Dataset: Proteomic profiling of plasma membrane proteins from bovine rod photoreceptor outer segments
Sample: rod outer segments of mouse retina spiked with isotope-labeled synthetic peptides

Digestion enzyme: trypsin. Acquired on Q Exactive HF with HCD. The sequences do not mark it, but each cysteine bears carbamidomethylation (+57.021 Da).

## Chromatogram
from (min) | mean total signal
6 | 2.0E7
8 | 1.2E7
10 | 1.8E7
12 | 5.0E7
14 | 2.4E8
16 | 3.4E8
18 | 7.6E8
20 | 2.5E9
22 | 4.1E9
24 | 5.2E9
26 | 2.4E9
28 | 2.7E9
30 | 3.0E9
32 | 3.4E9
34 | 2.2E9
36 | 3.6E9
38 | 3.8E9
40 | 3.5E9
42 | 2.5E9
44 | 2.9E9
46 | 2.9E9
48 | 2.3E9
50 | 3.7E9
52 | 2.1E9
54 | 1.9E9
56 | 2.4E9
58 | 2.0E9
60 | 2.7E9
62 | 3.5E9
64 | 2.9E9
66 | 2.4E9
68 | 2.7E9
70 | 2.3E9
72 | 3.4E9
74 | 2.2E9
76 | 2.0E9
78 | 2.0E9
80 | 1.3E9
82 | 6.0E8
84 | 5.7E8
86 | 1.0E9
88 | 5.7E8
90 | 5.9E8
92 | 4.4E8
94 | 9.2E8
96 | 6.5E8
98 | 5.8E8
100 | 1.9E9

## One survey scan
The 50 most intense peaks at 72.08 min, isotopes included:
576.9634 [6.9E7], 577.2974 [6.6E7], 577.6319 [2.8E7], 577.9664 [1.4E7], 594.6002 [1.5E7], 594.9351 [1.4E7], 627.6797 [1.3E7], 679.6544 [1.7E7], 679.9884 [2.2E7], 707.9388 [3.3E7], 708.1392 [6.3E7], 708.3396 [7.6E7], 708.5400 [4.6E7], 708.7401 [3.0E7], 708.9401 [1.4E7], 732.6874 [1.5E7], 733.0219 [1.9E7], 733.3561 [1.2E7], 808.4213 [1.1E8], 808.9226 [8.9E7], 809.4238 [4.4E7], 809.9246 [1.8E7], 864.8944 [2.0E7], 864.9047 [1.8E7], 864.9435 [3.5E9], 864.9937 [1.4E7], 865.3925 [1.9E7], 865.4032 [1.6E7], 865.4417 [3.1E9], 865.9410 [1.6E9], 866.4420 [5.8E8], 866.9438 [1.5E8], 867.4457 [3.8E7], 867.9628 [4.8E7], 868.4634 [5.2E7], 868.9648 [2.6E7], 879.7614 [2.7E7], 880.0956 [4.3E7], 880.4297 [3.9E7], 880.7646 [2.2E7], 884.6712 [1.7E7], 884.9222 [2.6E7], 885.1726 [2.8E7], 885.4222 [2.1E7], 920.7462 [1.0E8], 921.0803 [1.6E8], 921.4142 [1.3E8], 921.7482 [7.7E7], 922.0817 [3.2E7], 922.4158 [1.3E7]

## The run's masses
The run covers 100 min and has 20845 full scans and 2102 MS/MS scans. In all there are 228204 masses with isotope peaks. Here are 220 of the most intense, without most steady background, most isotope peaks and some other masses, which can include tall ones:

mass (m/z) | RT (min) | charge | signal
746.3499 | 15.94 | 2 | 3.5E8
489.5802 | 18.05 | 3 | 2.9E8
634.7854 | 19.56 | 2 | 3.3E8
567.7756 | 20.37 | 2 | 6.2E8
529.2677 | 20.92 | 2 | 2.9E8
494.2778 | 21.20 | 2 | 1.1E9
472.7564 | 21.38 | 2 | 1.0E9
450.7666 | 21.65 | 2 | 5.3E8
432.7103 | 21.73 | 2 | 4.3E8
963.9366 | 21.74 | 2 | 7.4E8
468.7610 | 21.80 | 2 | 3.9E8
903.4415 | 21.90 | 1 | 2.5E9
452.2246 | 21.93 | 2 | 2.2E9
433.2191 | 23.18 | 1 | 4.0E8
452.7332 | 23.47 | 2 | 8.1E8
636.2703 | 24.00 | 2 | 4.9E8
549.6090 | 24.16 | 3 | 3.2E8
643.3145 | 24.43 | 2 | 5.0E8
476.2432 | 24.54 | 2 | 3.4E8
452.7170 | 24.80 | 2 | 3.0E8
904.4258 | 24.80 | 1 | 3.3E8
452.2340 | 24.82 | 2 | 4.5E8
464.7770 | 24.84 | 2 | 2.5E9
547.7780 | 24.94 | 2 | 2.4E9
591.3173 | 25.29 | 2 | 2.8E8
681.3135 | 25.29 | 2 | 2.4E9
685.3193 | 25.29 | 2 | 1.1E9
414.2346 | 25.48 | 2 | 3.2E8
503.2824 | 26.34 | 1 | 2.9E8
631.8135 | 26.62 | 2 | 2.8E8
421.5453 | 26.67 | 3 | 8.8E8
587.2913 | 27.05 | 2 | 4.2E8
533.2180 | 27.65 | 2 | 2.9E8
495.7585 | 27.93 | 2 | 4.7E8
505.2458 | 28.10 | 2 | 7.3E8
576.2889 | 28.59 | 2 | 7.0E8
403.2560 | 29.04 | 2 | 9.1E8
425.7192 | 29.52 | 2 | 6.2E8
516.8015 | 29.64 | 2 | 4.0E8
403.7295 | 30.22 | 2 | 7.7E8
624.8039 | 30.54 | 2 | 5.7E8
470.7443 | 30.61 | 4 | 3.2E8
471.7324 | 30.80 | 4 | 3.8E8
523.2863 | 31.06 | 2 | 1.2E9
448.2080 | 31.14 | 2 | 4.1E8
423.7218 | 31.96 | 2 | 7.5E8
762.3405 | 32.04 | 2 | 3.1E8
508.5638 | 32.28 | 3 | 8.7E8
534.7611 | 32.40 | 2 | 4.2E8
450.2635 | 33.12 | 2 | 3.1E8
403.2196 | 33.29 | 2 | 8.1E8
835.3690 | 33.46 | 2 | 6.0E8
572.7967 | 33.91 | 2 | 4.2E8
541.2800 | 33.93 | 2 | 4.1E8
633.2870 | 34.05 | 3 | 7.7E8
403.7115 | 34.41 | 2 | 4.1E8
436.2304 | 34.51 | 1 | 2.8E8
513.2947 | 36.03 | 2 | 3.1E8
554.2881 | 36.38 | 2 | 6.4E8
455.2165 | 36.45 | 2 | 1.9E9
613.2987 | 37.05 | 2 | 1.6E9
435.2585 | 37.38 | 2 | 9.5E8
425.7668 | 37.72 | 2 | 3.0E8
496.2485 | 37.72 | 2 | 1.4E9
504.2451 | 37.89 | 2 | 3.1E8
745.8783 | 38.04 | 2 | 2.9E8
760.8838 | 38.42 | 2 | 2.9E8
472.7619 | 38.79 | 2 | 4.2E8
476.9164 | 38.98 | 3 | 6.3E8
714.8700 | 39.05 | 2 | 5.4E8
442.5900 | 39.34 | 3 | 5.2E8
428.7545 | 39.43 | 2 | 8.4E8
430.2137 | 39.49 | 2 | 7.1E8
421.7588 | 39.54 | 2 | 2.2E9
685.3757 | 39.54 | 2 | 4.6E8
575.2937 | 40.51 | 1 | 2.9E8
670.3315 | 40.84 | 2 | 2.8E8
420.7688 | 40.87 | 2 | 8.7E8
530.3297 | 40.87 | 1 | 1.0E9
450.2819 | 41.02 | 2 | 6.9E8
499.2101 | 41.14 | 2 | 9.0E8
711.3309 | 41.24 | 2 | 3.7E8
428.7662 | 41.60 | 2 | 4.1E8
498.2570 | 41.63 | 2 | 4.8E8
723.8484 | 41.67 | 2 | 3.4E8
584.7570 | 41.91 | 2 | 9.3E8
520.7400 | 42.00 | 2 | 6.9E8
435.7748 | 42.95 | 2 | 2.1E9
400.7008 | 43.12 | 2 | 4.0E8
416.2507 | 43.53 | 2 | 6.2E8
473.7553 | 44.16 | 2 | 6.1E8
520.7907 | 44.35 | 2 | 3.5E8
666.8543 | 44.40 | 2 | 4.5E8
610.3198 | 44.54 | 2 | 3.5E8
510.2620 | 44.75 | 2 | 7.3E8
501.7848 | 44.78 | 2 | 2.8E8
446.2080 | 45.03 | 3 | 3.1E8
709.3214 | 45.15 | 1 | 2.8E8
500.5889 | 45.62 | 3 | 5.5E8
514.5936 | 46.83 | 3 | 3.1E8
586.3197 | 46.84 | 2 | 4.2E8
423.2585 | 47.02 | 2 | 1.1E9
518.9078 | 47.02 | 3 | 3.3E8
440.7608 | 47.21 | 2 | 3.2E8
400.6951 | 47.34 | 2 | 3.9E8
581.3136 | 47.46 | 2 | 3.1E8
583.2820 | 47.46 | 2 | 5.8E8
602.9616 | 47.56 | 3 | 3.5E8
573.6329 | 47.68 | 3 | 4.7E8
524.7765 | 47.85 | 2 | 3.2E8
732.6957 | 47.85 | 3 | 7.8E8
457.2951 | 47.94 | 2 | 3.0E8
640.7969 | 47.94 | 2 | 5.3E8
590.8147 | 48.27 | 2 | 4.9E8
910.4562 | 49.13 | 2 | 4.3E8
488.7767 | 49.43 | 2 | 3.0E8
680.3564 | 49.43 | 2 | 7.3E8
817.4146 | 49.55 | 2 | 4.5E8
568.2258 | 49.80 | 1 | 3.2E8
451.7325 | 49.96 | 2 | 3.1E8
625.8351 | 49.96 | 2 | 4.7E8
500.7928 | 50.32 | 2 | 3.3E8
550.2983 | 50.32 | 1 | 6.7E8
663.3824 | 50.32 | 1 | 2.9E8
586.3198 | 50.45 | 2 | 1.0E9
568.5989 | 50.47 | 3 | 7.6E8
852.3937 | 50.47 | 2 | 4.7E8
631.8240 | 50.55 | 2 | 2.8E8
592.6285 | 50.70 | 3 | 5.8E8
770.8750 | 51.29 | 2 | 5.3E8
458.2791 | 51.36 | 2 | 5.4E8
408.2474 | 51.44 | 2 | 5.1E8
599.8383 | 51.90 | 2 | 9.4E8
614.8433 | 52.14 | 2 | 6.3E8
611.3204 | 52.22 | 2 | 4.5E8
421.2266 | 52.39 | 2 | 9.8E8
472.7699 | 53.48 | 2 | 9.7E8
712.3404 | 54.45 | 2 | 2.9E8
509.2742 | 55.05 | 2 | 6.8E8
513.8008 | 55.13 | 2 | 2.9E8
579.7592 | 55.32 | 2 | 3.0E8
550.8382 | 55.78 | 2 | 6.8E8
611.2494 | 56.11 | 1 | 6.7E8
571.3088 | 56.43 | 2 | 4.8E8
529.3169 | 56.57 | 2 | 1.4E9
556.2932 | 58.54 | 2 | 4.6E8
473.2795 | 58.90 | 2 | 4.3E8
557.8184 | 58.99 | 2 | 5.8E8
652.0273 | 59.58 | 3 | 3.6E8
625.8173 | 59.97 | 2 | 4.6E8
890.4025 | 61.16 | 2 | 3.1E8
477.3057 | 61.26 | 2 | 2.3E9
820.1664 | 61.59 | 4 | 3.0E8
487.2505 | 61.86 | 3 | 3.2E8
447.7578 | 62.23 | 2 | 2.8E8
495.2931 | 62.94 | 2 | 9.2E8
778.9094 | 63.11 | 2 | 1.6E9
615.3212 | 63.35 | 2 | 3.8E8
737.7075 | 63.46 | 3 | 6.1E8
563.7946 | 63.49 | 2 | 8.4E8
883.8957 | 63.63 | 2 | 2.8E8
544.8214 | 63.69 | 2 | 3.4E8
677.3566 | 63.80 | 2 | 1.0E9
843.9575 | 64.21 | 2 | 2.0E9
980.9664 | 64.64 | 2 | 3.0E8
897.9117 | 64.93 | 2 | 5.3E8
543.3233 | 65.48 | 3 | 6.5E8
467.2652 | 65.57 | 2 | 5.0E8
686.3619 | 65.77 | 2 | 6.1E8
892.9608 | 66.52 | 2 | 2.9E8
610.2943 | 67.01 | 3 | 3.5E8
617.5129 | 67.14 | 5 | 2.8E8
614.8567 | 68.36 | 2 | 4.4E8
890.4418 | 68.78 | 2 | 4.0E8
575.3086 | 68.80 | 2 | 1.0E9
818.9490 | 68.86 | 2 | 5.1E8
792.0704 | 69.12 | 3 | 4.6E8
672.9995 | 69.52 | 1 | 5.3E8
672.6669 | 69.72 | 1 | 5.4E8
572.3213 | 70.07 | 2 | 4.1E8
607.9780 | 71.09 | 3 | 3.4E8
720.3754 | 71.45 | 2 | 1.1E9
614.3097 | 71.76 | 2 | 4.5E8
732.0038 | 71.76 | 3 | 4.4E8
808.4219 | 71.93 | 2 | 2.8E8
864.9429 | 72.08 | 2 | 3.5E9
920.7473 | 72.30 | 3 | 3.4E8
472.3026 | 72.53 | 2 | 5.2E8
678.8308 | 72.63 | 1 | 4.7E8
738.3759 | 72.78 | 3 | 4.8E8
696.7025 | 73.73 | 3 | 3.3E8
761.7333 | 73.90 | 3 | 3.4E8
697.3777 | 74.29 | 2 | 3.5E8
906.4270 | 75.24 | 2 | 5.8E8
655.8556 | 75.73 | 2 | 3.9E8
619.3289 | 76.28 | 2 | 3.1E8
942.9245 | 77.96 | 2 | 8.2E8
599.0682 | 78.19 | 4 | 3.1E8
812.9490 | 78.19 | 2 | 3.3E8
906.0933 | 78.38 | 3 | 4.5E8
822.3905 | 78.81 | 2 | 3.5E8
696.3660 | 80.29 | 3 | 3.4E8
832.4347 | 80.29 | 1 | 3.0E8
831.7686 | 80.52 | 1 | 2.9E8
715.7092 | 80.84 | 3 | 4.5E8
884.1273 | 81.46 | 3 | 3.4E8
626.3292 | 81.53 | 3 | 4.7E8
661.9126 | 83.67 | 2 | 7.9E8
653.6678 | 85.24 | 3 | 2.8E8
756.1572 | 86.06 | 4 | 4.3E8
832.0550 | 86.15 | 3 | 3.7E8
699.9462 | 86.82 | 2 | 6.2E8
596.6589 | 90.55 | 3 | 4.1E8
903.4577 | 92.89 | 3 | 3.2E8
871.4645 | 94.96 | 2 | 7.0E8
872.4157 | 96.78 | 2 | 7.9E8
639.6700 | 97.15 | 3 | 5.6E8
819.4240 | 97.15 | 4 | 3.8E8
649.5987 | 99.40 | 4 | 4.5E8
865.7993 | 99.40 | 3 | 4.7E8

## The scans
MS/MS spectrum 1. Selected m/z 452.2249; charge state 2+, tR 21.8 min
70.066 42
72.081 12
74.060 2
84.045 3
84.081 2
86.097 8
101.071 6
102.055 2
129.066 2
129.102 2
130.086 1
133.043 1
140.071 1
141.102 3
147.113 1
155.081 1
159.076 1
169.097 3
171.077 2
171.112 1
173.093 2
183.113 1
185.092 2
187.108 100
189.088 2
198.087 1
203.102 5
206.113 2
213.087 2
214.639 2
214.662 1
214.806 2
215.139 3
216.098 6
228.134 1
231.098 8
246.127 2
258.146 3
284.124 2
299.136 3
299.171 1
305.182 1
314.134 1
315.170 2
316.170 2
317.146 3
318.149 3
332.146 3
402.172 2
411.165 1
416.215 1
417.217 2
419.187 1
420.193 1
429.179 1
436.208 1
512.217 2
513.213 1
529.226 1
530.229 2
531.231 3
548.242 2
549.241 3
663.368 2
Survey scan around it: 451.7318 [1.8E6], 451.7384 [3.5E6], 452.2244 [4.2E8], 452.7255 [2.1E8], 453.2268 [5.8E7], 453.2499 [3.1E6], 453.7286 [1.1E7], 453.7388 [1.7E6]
Assigned peaks:
- P immonium, 70.066
- V immonium, 72.081
- a1, 74.060
- E-H2O immonium, 84.045
- Q immonium, 101.071
- E immonium, 102.055
- y2-H2O, 169.097
- internal TS-H2O, 171.077
- internal VA, 171.112
- y2, 187.108
- internal TS, 189.088
- internal SQ-H2O, 198.087
- a2, 203.102
- b2-H2O, 213.087
- internal SQ, 216.098
- internal QV, 228.134
- b2, 231.098
- y3, 258.146
- internal TSQ-H2O, 299.136
- internal QVA, 299.171
- b3-H2O, 314.134
- internal TSQ, 317.146
- b3, 332.146
- internal TSQV, 416.215
- b5-H2O, 529.226
Best candidate: TETSQVAPA 85%
Source protein: Rhodopsin (Rho, P15409)

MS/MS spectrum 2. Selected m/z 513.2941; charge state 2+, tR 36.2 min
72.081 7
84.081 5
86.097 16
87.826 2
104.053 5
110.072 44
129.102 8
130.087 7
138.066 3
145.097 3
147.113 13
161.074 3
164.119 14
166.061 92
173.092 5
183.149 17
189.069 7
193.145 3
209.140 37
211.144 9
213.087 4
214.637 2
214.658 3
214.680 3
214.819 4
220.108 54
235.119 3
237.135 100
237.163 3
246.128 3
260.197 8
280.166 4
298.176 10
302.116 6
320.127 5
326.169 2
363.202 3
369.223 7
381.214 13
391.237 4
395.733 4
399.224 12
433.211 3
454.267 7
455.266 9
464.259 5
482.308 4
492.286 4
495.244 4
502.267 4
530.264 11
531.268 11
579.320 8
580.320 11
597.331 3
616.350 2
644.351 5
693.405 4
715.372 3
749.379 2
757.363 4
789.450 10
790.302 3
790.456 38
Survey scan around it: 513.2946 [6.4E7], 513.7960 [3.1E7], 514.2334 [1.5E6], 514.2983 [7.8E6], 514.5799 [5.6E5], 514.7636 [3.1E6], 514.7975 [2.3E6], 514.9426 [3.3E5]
Assigned peaks:
- V immonium, 72.081
- K-NH3 immonium, 84.081
- L/I immonium, 86.097
- M immonium, 104.053
- H immonium, 110.072
- y1-H2O, 129.102
- y1-NH3, 130.087
- y1, 147.113
- a2, 209.140
- b2, 237.135
- y2, 260.197
- internal PIS-H2O, 280.166
- internal PIS, 298.176
- internal STM-H2O, 302.116
- internal STM, 320.127
- y3, 391.237
- internal PIST, 399.224
- internal ISTM, 433.211
- y4, 492.286
- internal PISTM, 530.264
- y5, 579.320
- y7, 789.450
Best candidate: VHPISTMIK 99%
Source protein: L-lactate dehydrogenase A chain (Ldha, P06151)

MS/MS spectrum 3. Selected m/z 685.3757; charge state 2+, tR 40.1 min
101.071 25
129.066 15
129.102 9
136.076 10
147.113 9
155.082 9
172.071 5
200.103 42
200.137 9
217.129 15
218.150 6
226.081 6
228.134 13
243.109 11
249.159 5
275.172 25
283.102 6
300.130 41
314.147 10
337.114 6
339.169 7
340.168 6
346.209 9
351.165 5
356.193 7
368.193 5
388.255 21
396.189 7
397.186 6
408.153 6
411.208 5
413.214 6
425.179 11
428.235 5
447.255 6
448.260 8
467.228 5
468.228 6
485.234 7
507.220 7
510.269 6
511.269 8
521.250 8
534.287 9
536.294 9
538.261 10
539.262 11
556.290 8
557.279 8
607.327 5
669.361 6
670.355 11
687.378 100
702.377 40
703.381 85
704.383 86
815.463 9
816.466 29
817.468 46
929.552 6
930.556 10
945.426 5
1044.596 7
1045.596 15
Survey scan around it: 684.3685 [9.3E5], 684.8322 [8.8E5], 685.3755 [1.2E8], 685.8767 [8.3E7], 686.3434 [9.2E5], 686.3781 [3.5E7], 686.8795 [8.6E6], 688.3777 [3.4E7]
Assigned peaks:
- a2, 101.071
- b2, 129.066
- y1-H2O, 129.102
- y1, 147.113
- b3, 200.103
- y2-H2O, 200.137
- y2, 218.150
- internal AQN, 314.147
- y4, 346.209
- internal QNI, 356.193
- b5-NH3, 425.179
- y5, 447.255
- internal PASTGA, 485.234
- y6, 534.287
- b6-NH3, 538.261
- y8, 702.377
- y9, 815.463
Best candidate: GAAQNIIPASTGAAK 98%
Source protein: Glyceraldehyde-3-phosphate dehydrogenase (Gapdh, P16858)

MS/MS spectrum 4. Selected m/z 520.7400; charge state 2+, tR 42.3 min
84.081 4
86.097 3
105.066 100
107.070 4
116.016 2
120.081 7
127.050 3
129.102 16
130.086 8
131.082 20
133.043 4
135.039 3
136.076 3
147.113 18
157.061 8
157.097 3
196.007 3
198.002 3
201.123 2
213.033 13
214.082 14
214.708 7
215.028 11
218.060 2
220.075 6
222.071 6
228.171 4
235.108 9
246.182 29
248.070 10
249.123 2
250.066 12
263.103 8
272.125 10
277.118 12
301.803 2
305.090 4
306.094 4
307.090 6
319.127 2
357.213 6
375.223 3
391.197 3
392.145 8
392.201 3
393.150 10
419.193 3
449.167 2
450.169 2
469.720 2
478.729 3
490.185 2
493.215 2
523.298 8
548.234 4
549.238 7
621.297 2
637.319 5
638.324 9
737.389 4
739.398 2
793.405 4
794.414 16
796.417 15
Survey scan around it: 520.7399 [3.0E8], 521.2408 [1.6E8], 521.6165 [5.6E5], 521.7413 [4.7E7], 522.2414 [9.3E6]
Assigned peaks:
- K-NH3 immonium, 84.081
- F immonium, 120.081
- y1-H2O, 129.102
- y1-NH3, 130.086
- C(cam) immonium, 133.043
- y1, 147.113
- a2, 220.075
- y2-H2O, 228.171
- y2, 246.182
- b2, 248.070
- b3, 305.090
- y3-H2O, 357.213
- y3, 375.223
- y5, 637.319
- y7, 793.405
Best candidate: SCGVDFEVK 99%
Source protein: S-arrestin (Sag, P20443)

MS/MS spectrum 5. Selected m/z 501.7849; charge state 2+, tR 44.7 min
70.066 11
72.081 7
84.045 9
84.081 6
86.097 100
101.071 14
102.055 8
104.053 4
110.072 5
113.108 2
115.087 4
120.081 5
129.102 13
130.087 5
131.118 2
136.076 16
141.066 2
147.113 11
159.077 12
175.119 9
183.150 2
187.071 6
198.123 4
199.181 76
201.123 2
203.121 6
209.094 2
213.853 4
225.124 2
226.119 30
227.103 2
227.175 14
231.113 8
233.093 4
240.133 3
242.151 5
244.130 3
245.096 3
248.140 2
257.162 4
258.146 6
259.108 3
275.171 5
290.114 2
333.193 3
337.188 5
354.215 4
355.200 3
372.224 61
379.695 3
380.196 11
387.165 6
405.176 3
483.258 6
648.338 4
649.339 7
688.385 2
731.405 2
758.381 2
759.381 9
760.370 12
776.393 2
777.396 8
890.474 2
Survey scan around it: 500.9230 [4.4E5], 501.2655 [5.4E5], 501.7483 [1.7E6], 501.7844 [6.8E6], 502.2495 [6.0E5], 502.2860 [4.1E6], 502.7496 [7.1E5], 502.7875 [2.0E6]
Assigned peaks:
- P immonium, 70.066
- E-H2O immonium, 84.045
- K-NH3 immonium, 84.081
- L/I immonium, 86.097
- Q immonium, 101.071
- E immonium, 102.055
- F immonium, 120.081
- y1-H2O, 129.102
- y1-NH3, 130.087
- y1, 147.113
- internal PQ-CO, 198.123
- a2, 199.181
- internal EP-H2O, 209.094
- internal PQ, 226.119
- internal EP, 227.103
- b2, 227.175
- internal IQ, 242.151
- y2-H2O, 257.162
- y2-NH3, 258.146
- y2, 275.171
- y3-H2O, 354.215
- y3-NH3, 355.200
- y3, 372.224
- y6-H2O^2, 379.695
- internal QFE-H2O, 387.165
- internal QFE, 405.176
- y4-H2O, 483.258
- y5, 648.338
- y6-H2O, 758.381
- y6, 776.393
Best candidate: LIQFEPQK 98%
Source protein: Recoverin (Rcvrn, P34057)

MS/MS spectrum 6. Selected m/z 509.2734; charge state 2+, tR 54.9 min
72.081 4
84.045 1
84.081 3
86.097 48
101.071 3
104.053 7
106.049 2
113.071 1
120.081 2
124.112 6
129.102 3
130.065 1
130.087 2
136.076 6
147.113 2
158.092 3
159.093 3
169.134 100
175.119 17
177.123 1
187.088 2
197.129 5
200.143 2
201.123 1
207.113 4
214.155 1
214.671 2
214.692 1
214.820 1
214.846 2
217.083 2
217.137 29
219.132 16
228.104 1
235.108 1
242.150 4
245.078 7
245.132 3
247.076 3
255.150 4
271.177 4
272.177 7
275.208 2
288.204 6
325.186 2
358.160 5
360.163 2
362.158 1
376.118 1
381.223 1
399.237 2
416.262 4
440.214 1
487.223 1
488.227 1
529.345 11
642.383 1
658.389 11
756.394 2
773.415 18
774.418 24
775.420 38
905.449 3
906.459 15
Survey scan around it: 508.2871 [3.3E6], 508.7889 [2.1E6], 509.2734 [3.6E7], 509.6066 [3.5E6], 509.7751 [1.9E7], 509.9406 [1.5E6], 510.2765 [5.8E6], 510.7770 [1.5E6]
Assigned peaks:
- E-H2O immonium, 84.045
- L/I immonium, 86.097
- Q immonium, 101.071
- M immonium, 104.053
- y1-NH3, 158.092
- y1, 175.119
- a2, 217.137
- b2, 245.132
- y2-NH3, 271.177
- y2, 288.204
- internal DEL, 358.160
- b3, 360.163
- internal MDE, 376.118
- y3-NH3, 399.237
- y3, 416.262
- y4, 529.345
- y5, 658.389
- y6-NH3, 756.394
- y6, 773.415
Best candidate: LMDELQLR 99%
Source protein: Rod outer segment membrane protein 1 (Rom1, P32958)

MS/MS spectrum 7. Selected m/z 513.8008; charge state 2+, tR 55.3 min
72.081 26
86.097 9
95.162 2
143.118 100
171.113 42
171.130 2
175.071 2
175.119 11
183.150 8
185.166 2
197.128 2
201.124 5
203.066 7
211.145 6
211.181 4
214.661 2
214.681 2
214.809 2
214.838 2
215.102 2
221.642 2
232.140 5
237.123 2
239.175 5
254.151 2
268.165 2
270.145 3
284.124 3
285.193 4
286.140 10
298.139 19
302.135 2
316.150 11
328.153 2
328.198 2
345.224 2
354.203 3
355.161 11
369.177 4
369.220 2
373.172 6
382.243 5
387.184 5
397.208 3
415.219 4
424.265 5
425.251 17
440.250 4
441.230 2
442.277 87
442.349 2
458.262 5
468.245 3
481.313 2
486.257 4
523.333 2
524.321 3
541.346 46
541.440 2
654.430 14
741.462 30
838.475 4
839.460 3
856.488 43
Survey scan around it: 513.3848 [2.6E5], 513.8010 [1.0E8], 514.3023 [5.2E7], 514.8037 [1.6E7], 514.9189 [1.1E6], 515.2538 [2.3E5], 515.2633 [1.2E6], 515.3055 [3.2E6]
Assigned peaks:
- V immonium, 72.081
- L/I immonium, 86.097
- a2, 143.118
- b2, 171.113
- internal DS-CO, 175.071
- y1, 175.119
- internal PI-CO, 183.150
- internal VP, 197.128
- internal SL, 201.124
- internal DS, 203.066
- internal PI, 211.145
- internal VD, 215.102
- y2, 232.140
- internal PIG, 268.165
- internal VDS-H2O, 284.124
- b3, 286.140
- internal DSL-H2O, 298.139
- internal VDS, 302.135
- internal DSL, 316.150
- y3-NH3, 328.198
- y3, 345.224
- b4-H2O, 355.161
- b4, 373.172
- internal VDSL, 415.219
- y4-H2O, 424.265
- y4-NH3, 425.251
- y4, 442.277
- a5, 458.262
- b5-H2O, 468.245
- b5, 486.257
- y5-NH3, 524.321
- y5, 541.346
- y6, 654.430
- y7, 741.462
- y8-H2O, 838.475
- y8-NH3, 839.460
- y8, 856.488
Best candidate: AVDSLVPIGR 99%
Source protein: ATP synthase F(1) complex subunit alpha, mitochondrial (Atp5f1a, Q03265)

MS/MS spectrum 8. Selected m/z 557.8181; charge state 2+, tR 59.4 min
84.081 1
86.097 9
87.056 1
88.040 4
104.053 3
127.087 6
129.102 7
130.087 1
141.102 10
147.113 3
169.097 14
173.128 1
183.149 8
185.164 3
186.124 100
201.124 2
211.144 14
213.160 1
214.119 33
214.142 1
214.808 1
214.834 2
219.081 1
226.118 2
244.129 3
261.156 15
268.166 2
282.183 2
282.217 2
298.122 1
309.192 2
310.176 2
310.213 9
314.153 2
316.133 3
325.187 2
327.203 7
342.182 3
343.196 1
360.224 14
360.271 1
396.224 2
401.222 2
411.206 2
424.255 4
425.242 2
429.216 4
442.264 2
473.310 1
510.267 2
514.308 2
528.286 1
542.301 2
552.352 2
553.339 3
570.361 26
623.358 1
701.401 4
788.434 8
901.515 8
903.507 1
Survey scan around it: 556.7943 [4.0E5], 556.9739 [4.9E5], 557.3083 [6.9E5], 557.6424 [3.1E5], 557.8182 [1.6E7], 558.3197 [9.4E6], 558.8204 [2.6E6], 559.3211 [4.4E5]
Assigned peaks:
- K-NH3 immonium, 84.081
- L/I immonium, 86.097
- a1, 87.056
- M immonium, 104.053
- y1-H2O, 129.102
- y1-NH3, 130.087
- y1, 147.113
- internal LS-CO, 173.128
- internal PI-CO, 183.149
- internal VL-CO, 185.164
- a2, 186.124
- internal LS, 201.124
- internal PI, 211.144
- internal VL, 213.160
- b2, 214.119
- internal SM, 219.081
- y2-NH3, 244.129
- y2, 261.156
- internal SMP-H2O, 298.122
- b3-H2O, 309.192
- b3-NH3, 310.176
- internal PIV, 310.213
- internal SMP, 316.133
- b3, 327.203
- internal MPI, 342.182
- y3-NH3, 343.196
- y3, 360.224
- b4-H2O, 396.224
- internal PIVN, 424.255
- internal LSMP, 429.216
- y4, 473.310
- y5-NH3, 553.339
- y5, 570.361
- y6, 701.401
- y7, 788.434
- y8, 901.515
Best candidate: NVLSMPIVNK 99%
Source protein: Rod cGMP-specific 3',5'-cyclic phosphodiesterase subunit beta (Pde6b, P23440) (or a close relative)

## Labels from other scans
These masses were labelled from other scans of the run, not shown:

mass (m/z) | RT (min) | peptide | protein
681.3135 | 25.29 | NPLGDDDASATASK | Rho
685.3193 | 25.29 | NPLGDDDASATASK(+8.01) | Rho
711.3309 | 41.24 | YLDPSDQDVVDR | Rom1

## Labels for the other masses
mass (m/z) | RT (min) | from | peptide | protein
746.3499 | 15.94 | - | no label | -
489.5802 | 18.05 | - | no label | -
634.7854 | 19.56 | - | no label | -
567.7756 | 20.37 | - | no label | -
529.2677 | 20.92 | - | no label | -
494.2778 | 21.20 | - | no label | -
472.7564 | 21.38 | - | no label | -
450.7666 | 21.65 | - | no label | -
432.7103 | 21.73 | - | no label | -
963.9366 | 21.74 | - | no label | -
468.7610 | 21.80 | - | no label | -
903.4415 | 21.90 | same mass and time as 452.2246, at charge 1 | TETSQVAPA | Rho
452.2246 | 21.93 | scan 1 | TETSQVAPA | Rho
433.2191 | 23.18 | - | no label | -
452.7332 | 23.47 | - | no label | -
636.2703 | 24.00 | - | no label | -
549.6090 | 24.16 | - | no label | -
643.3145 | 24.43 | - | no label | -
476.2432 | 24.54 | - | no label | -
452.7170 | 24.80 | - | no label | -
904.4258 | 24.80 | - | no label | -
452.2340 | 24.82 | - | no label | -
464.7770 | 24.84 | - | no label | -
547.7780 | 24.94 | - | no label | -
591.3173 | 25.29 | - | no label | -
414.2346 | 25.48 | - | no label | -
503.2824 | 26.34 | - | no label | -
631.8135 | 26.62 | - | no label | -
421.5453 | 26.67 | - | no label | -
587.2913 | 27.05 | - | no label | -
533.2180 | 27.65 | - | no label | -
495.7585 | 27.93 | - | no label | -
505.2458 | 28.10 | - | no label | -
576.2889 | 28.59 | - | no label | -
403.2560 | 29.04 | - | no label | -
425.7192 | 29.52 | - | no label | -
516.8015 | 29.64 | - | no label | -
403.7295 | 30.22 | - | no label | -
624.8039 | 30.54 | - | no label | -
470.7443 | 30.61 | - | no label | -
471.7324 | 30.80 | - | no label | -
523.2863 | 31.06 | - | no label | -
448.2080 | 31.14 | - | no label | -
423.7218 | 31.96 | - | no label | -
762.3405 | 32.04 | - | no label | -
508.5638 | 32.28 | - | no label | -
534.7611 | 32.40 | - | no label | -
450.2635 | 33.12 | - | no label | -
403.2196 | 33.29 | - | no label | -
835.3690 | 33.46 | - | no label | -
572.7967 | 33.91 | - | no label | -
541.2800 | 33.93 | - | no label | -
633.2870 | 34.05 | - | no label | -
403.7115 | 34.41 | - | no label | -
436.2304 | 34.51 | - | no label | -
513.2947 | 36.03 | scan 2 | VHPISTMIK | Ldha
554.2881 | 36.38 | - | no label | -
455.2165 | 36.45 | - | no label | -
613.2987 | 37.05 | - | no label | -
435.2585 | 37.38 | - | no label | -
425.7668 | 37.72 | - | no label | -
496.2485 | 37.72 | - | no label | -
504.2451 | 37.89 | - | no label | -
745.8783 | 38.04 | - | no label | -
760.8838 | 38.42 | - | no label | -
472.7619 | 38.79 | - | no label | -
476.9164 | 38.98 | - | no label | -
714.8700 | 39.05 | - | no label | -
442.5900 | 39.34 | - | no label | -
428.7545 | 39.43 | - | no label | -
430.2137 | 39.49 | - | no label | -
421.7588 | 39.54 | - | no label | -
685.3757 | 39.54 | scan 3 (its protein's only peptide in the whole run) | GAAQNIIPASTGAAK | Gapdh (rests on one peptide)
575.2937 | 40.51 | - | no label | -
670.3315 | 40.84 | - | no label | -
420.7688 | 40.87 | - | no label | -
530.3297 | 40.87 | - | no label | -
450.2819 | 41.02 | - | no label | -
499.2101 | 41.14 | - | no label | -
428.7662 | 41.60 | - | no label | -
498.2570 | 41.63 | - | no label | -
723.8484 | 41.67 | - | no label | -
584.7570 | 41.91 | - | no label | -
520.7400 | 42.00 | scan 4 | SCGVDFEVK | Sag
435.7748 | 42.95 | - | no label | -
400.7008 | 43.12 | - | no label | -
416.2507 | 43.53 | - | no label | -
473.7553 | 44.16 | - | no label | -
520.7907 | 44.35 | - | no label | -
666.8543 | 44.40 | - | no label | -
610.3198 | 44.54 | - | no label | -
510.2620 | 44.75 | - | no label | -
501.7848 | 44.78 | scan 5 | LIQFEPQK | Rcvrn
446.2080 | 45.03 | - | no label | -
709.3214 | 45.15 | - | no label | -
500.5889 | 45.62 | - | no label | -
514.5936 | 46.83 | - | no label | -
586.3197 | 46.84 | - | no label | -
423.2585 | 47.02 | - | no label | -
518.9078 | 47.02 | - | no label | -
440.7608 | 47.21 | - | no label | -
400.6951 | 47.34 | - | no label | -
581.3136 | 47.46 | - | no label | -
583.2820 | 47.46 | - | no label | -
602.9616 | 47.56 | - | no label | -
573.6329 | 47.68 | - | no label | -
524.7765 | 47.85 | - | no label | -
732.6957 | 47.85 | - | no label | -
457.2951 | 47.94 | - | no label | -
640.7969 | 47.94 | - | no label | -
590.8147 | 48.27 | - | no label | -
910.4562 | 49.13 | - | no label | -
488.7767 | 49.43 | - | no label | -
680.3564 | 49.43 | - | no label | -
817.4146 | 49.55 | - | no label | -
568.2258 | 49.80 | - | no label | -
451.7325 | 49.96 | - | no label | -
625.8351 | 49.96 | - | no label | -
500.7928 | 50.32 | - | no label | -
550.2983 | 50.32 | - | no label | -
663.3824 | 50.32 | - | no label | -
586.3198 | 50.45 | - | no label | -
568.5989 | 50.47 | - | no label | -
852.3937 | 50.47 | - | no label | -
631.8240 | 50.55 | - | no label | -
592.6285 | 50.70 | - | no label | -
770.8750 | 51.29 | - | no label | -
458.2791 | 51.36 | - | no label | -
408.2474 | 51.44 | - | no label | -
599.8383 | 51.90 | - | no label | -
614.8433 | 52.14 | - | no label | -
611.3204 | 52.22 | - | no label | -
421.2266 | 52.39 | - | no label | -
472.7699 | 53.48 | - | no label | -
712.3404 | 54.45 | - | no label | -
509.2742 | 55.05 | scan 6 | LMDELQLR | Rom1
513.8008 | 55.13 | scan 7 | AVDSLVPIGR | Atp5f1a
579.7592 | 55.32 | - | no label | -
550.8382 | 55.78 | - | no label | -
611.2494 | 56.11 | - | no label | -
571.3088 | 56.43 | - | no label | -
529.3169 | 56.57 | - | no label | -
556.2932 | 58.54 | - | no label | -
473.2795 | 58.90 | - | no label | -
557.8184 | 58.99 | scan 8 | NVLSMPIVNK | Pde6b (or a close relative)
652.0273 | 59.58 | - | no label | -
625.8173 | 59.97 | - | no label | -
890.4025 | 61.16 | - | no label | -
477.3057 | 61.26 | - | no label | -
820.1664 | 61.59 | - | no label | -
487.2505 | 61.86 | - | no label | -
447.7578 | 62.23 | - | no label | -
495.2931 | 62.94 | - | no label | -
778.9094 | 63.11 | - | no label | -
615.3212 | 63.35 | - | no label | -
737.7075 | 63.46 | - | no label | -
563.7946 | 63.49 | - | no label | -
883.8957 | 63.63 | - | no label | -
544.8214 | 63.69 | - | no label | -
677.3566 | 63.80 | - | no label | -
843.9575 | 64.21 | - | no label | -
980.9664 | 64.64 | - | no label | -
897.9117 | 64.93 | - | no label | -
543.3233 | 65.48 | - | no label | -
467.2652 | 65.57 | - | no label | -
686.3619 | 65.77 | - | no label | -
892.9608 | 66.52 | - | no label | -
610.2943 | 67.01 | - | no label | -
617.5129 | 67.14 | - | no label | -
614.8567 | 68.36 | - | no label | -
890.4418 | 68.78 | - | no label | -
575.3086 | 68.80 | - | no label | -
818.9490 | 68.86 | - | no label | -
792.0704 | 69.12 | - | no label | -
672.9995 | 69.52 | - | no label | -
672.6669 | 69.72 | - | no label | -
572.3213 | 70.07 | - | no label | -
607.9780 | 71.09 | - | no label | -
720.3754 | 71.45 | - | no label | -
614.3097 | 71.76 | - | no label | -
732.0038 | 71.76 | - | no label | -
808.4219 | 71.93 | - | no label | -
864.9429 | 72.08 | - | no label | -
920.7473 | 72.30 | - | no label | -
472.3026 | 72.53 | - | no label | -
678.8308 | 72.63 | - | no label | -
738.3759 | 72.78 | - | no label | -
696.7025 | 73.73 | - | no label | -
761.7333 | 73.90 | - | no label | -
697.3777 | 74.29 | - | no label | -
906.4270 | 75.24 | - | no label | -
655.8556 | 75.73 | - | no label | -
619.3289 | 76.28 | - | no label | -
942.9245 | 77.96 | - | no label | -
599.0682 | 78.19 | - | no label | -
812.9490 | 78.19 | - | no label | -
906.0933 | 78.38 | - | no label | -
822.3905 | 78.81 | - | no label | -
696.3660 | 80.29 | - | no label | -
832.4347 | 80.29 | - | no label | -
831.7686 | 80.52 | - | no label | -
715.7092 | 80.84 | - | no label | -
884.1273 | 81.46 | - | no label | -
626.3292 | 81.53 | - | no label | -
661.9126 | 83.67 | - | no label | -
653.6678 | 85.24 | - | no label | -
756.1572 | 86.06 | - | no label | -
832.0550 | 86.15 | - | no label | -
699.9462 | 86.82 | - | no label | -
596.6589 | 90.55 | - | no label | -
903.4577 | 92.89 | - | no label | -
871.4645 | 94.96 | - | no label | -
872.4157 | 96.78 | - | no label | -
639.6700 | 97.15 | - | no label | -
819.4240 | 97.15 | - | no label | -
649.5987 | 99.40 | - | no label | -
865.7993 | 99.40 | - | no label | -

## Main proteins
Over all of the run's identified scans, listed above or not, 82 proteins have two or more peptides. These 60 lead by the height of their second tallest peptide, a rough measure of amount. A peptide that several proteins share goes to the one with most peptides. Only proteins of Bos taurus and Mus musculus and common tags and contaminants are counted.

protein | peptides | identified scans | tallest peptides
Rhodopsin (Rho, P15409) | 8 | 268 | 2.4E9 2.2E9 1.9E8
Rod outer segment membrane protein 1 (Rom1, P32958) | 2 | 4 | 6.8E8 3.7E8
Rod cGMP-specific 3',5'-cyclic phosphodiesterase subunit beta (Pde6b, P23440) | 5 | 21 | 5.8E8 2.6E8 1.5E8
Malate dehydrogenase, mitochondrial (Mdh2, P08249) | 4 | 7 | 2.2E8 2.1E8 2.1E8
ATP synthase F(1) complex subunit alpha, mitochondrial (Atp5f1a, Q03265) | 2 | 6 | 2.9E8 1.8E8
ADP/ATP translocase 2 (Slc25a5, P51881) (or a close relative) | 6 | 7 | 6.1E8 1.6E8 1.2E8
Heat shock protein HSP 90-alpha (Hsp90aa1, P07901) | 3 | 12 | 1.7E8 1.1E8 3.6E7
Glucose-6-phosphate isomerase (Gpi, P06745) | 2 | 5 | 8.3E7 8.0E7
Retinal-specific phospholipid-transporting ATPase ABCA4 (Abca4, O35600) | 5 | 10 | 1.1E8 7.5E7 7.3E7
Recoverin (Rcvrn, P34057) | 2 | 12 | 2.8E8 7.4E7
ADP/ATP translocase 1 (Slc25a4, P48962) | 2 | 5 | 1.4E8 6.4E7
Prominin-1 (Prom1, O54990) | 4 | 10 | 6.8E7 5.2E7 2.0E7
60 kDa heat shock protein, mitochondrial (Hspd1, P63038) | 2 | 3 | 5.4E7 4.8E7
Sodium/potassium-transporting ATPase subunit alpha-3 (Atp1a3, Q6PIC6) (or a close relative) | 2 | 6 | 7.2E7 4.5E7
Albumin (ALB, P02769, Bos taurus) | 3 | 4 | 5.9E7 4.3E7 3.6E6
Transmembrane protein 237 (Tmem237, Q3V0J1) | 3 | 9 | 9.9E7 3.8E7 3.8E7
Isocitrate dehydrogenase [NAD] subunit alpha, mitochondrial (Idh3a, Q9D6R2) | 3 | 3 | 5.2E7 3.4E7 1.1E7
Meckelin (Tmem67, Q8BR76) | 4 | 11 | 4.6E7 3.3E7 3.8E6
Vesicle-fusing ATPase (Nsf, P46460) | 3 | 4 | 4.6E7 2.7E7 1.4E7
Electrogenic aspartate/glutamate antiporter SLC25A12, mitochondrial (Slc25a12, Q8BH59) | 2 | 2 | 2.8E7 2.5E7
Hexokinase-2 (Hk2, O08528) | 4 | 6 | 3.4E7 2.3E7 7.0E6
Syntaxin-binding protein 1 (Stxbp1, O08599) | 2 | 2 | 2.3E7 2.2E7
ATP synthase F(1) complex subunit gamma, mitochondrial (Atp5f1c, Q91VR2) | 2 | 8 | 9.8E7 2.0E7
Cytoplasmic dynein 1 heavy chain 1 (Dync1h1, Q9JHU4) | 6 | 6 | 3.4E7 1.9E7 1.3E7
Heat shock cognate 71 kDa protein (Hspa8, P63017) | 3 | 3 | 2.0E8 1.9E7 0
Fas apoptotic inhibitory molecule 1 (Faim, Q9WUD8) | 2 | 2 | 3.0E7 1.8E7
Rootletin (Crocc, Q8CJ40) | 9 | 11 | 2.8E7 1.7E7 1.3E7
Cadherin-related family member 1 (Cdhr1, Q8VHP6) | 5 | 12 | 3.1E7 1.6E7 1.3E7
Elongation factor 2 (Eef2, P58252) | 3 | 3 | 3.3E7 1.6E7 3.9E6
Tubby-related protein 1 (Tulp1, Q9Z273) | 3 | 3 | 1.6E7 1.4E7 2.2E6
S-arrestin (Sag, P20443) | 3 | 3 | 6.9E8 1.3E7 1.3E6
Ubiquitin-like modifier-activating enzyme 1 (Uba1, Q02053) | 2 | 2 | 3.9E7 1.3E7
T-complex protein 1 subunit theta (Cct8, P42932) | 2 | 2 | 1.8E7 1.3E7
Protein disulfide-isomerase (P4hb, P09103) | 3 | 5 | 1.3E7 1.2E7 7.9E6
Dihydropyrimidinase-related protein 3 (Dpysl3, Q62188) | 2 | 2 | 8.6E7 9.8E6
L-lactate dehydrogenase A chain (Ldha, P06151) | 2 | 3 | 3.1E8 9.6E6
Large ribosomal subunit protein eL13 (Rpl13, P47963) | 2 | 2 | 1.6E7 9.0E6
Microtubule-associated protein 1B (Map1b, P14873) | 2 | 3 | 1.3E7 8.1E6
Transitional endoplasmic reticulum ATPase (Vcp, Q01853) | 3 | 3 | 1.5E7 7.5E6 7.2E6
Proliferation-associated protein 2G4 (Pa2g4, P50580) | 2 | 3 | 9.0E6 7.4E6
Guanine nucleotide-binding protein G(I)/G(S)/G(T) subunit beta-2 (Gnb2, P62880) (or a close relative) | 2 | 8 | 1.7E9 7.0E6
Heat shock 70 kDa protein 4 (Hspa4, Q61316) | 2 | 2 | 1.2E7 6.7E6
Embigin (Emb, P21995) | 2 | 3 | 1.4E7 6.6E6
Plasma membrane calcium-transporting ATPase 1 (Atp2b1, G5E829) | 2 | 2 | 5.9E6 5.8E6
ATP-dependent 6-phosphofructokinase, platelet type (Pfkp, Q9WUA3) | 2 | 2 | 1.5E7 5.5E6
cAMP-dependent protein kinase type II-alpha regulatory subunit (Prkar2a, Q8K1M3) | 4 | 6 | 9.4E6 5.4E6 3.4E6
Long-chain-fatty-acid--CoA ligase 6 (Acsl6, Q91WC3) | 2 | 4 | 8.8E6 5.1E6
ADP-ribosylation factor-like protein 6 (Arl6, O88848) | 2 | 2 | 3.7E7 4.4E6
Peptidyl-prolyl cis-trans isomerase B (Ppib, P24369) | 2 | 2 | 4.8E6 4.1E6
NADH dehydrogenase [ubiquinone] flavoprotein 1, mitochondrial (Ndufv1, Q91YT0) | 3 | 3 | 1.8E7 4.0E6 8.4E5
Dynactin subunit 1 (Dctn1, O08788) | 3 | 3 | 6.3E6 3.8E6 1.7E6
Selenium-binding protein 2 (Selenbp2, Q63836) (or a close relative) | 2 | 3 | 5.9E6 3.7E6
Pyruvate kinase PKM (Pkm, P52480) | 3 | 6 | 4.4E8 3.6E6 3.0E6
Centrosomal protein POC5 (Poc5, Q9DBS8) | 2 | 2 | 8.6E6 3.4E6
NAD kinase 2, mitochondrial (Nadk2, Q8C5H8) | 2 | 3 | 8.6E6 3.3E6
Stress-induced-phosphoprotein 1 (Stip1, Q60864) | 2 | 3 | 7.6E6 3.3E6
Keratin, type I cytoskeletal 9 (KRT9, P35527, Homo sapiens), a common contaminant | 2 | 2 | 7.9E6 3.3E6
Clathrin heavy chain 1 (Cltc, Q68FD5) | 3 | 3 | 2.3E7 3.2E6 3.8E5
Matrin-3 (Matr3, Q8K310) | 2 | 2 | 4.9E6 3.0E6
Ras-related protein Rab-18 (Rab18, P35293) | 2 | 4 | 1.2E7 2.7E6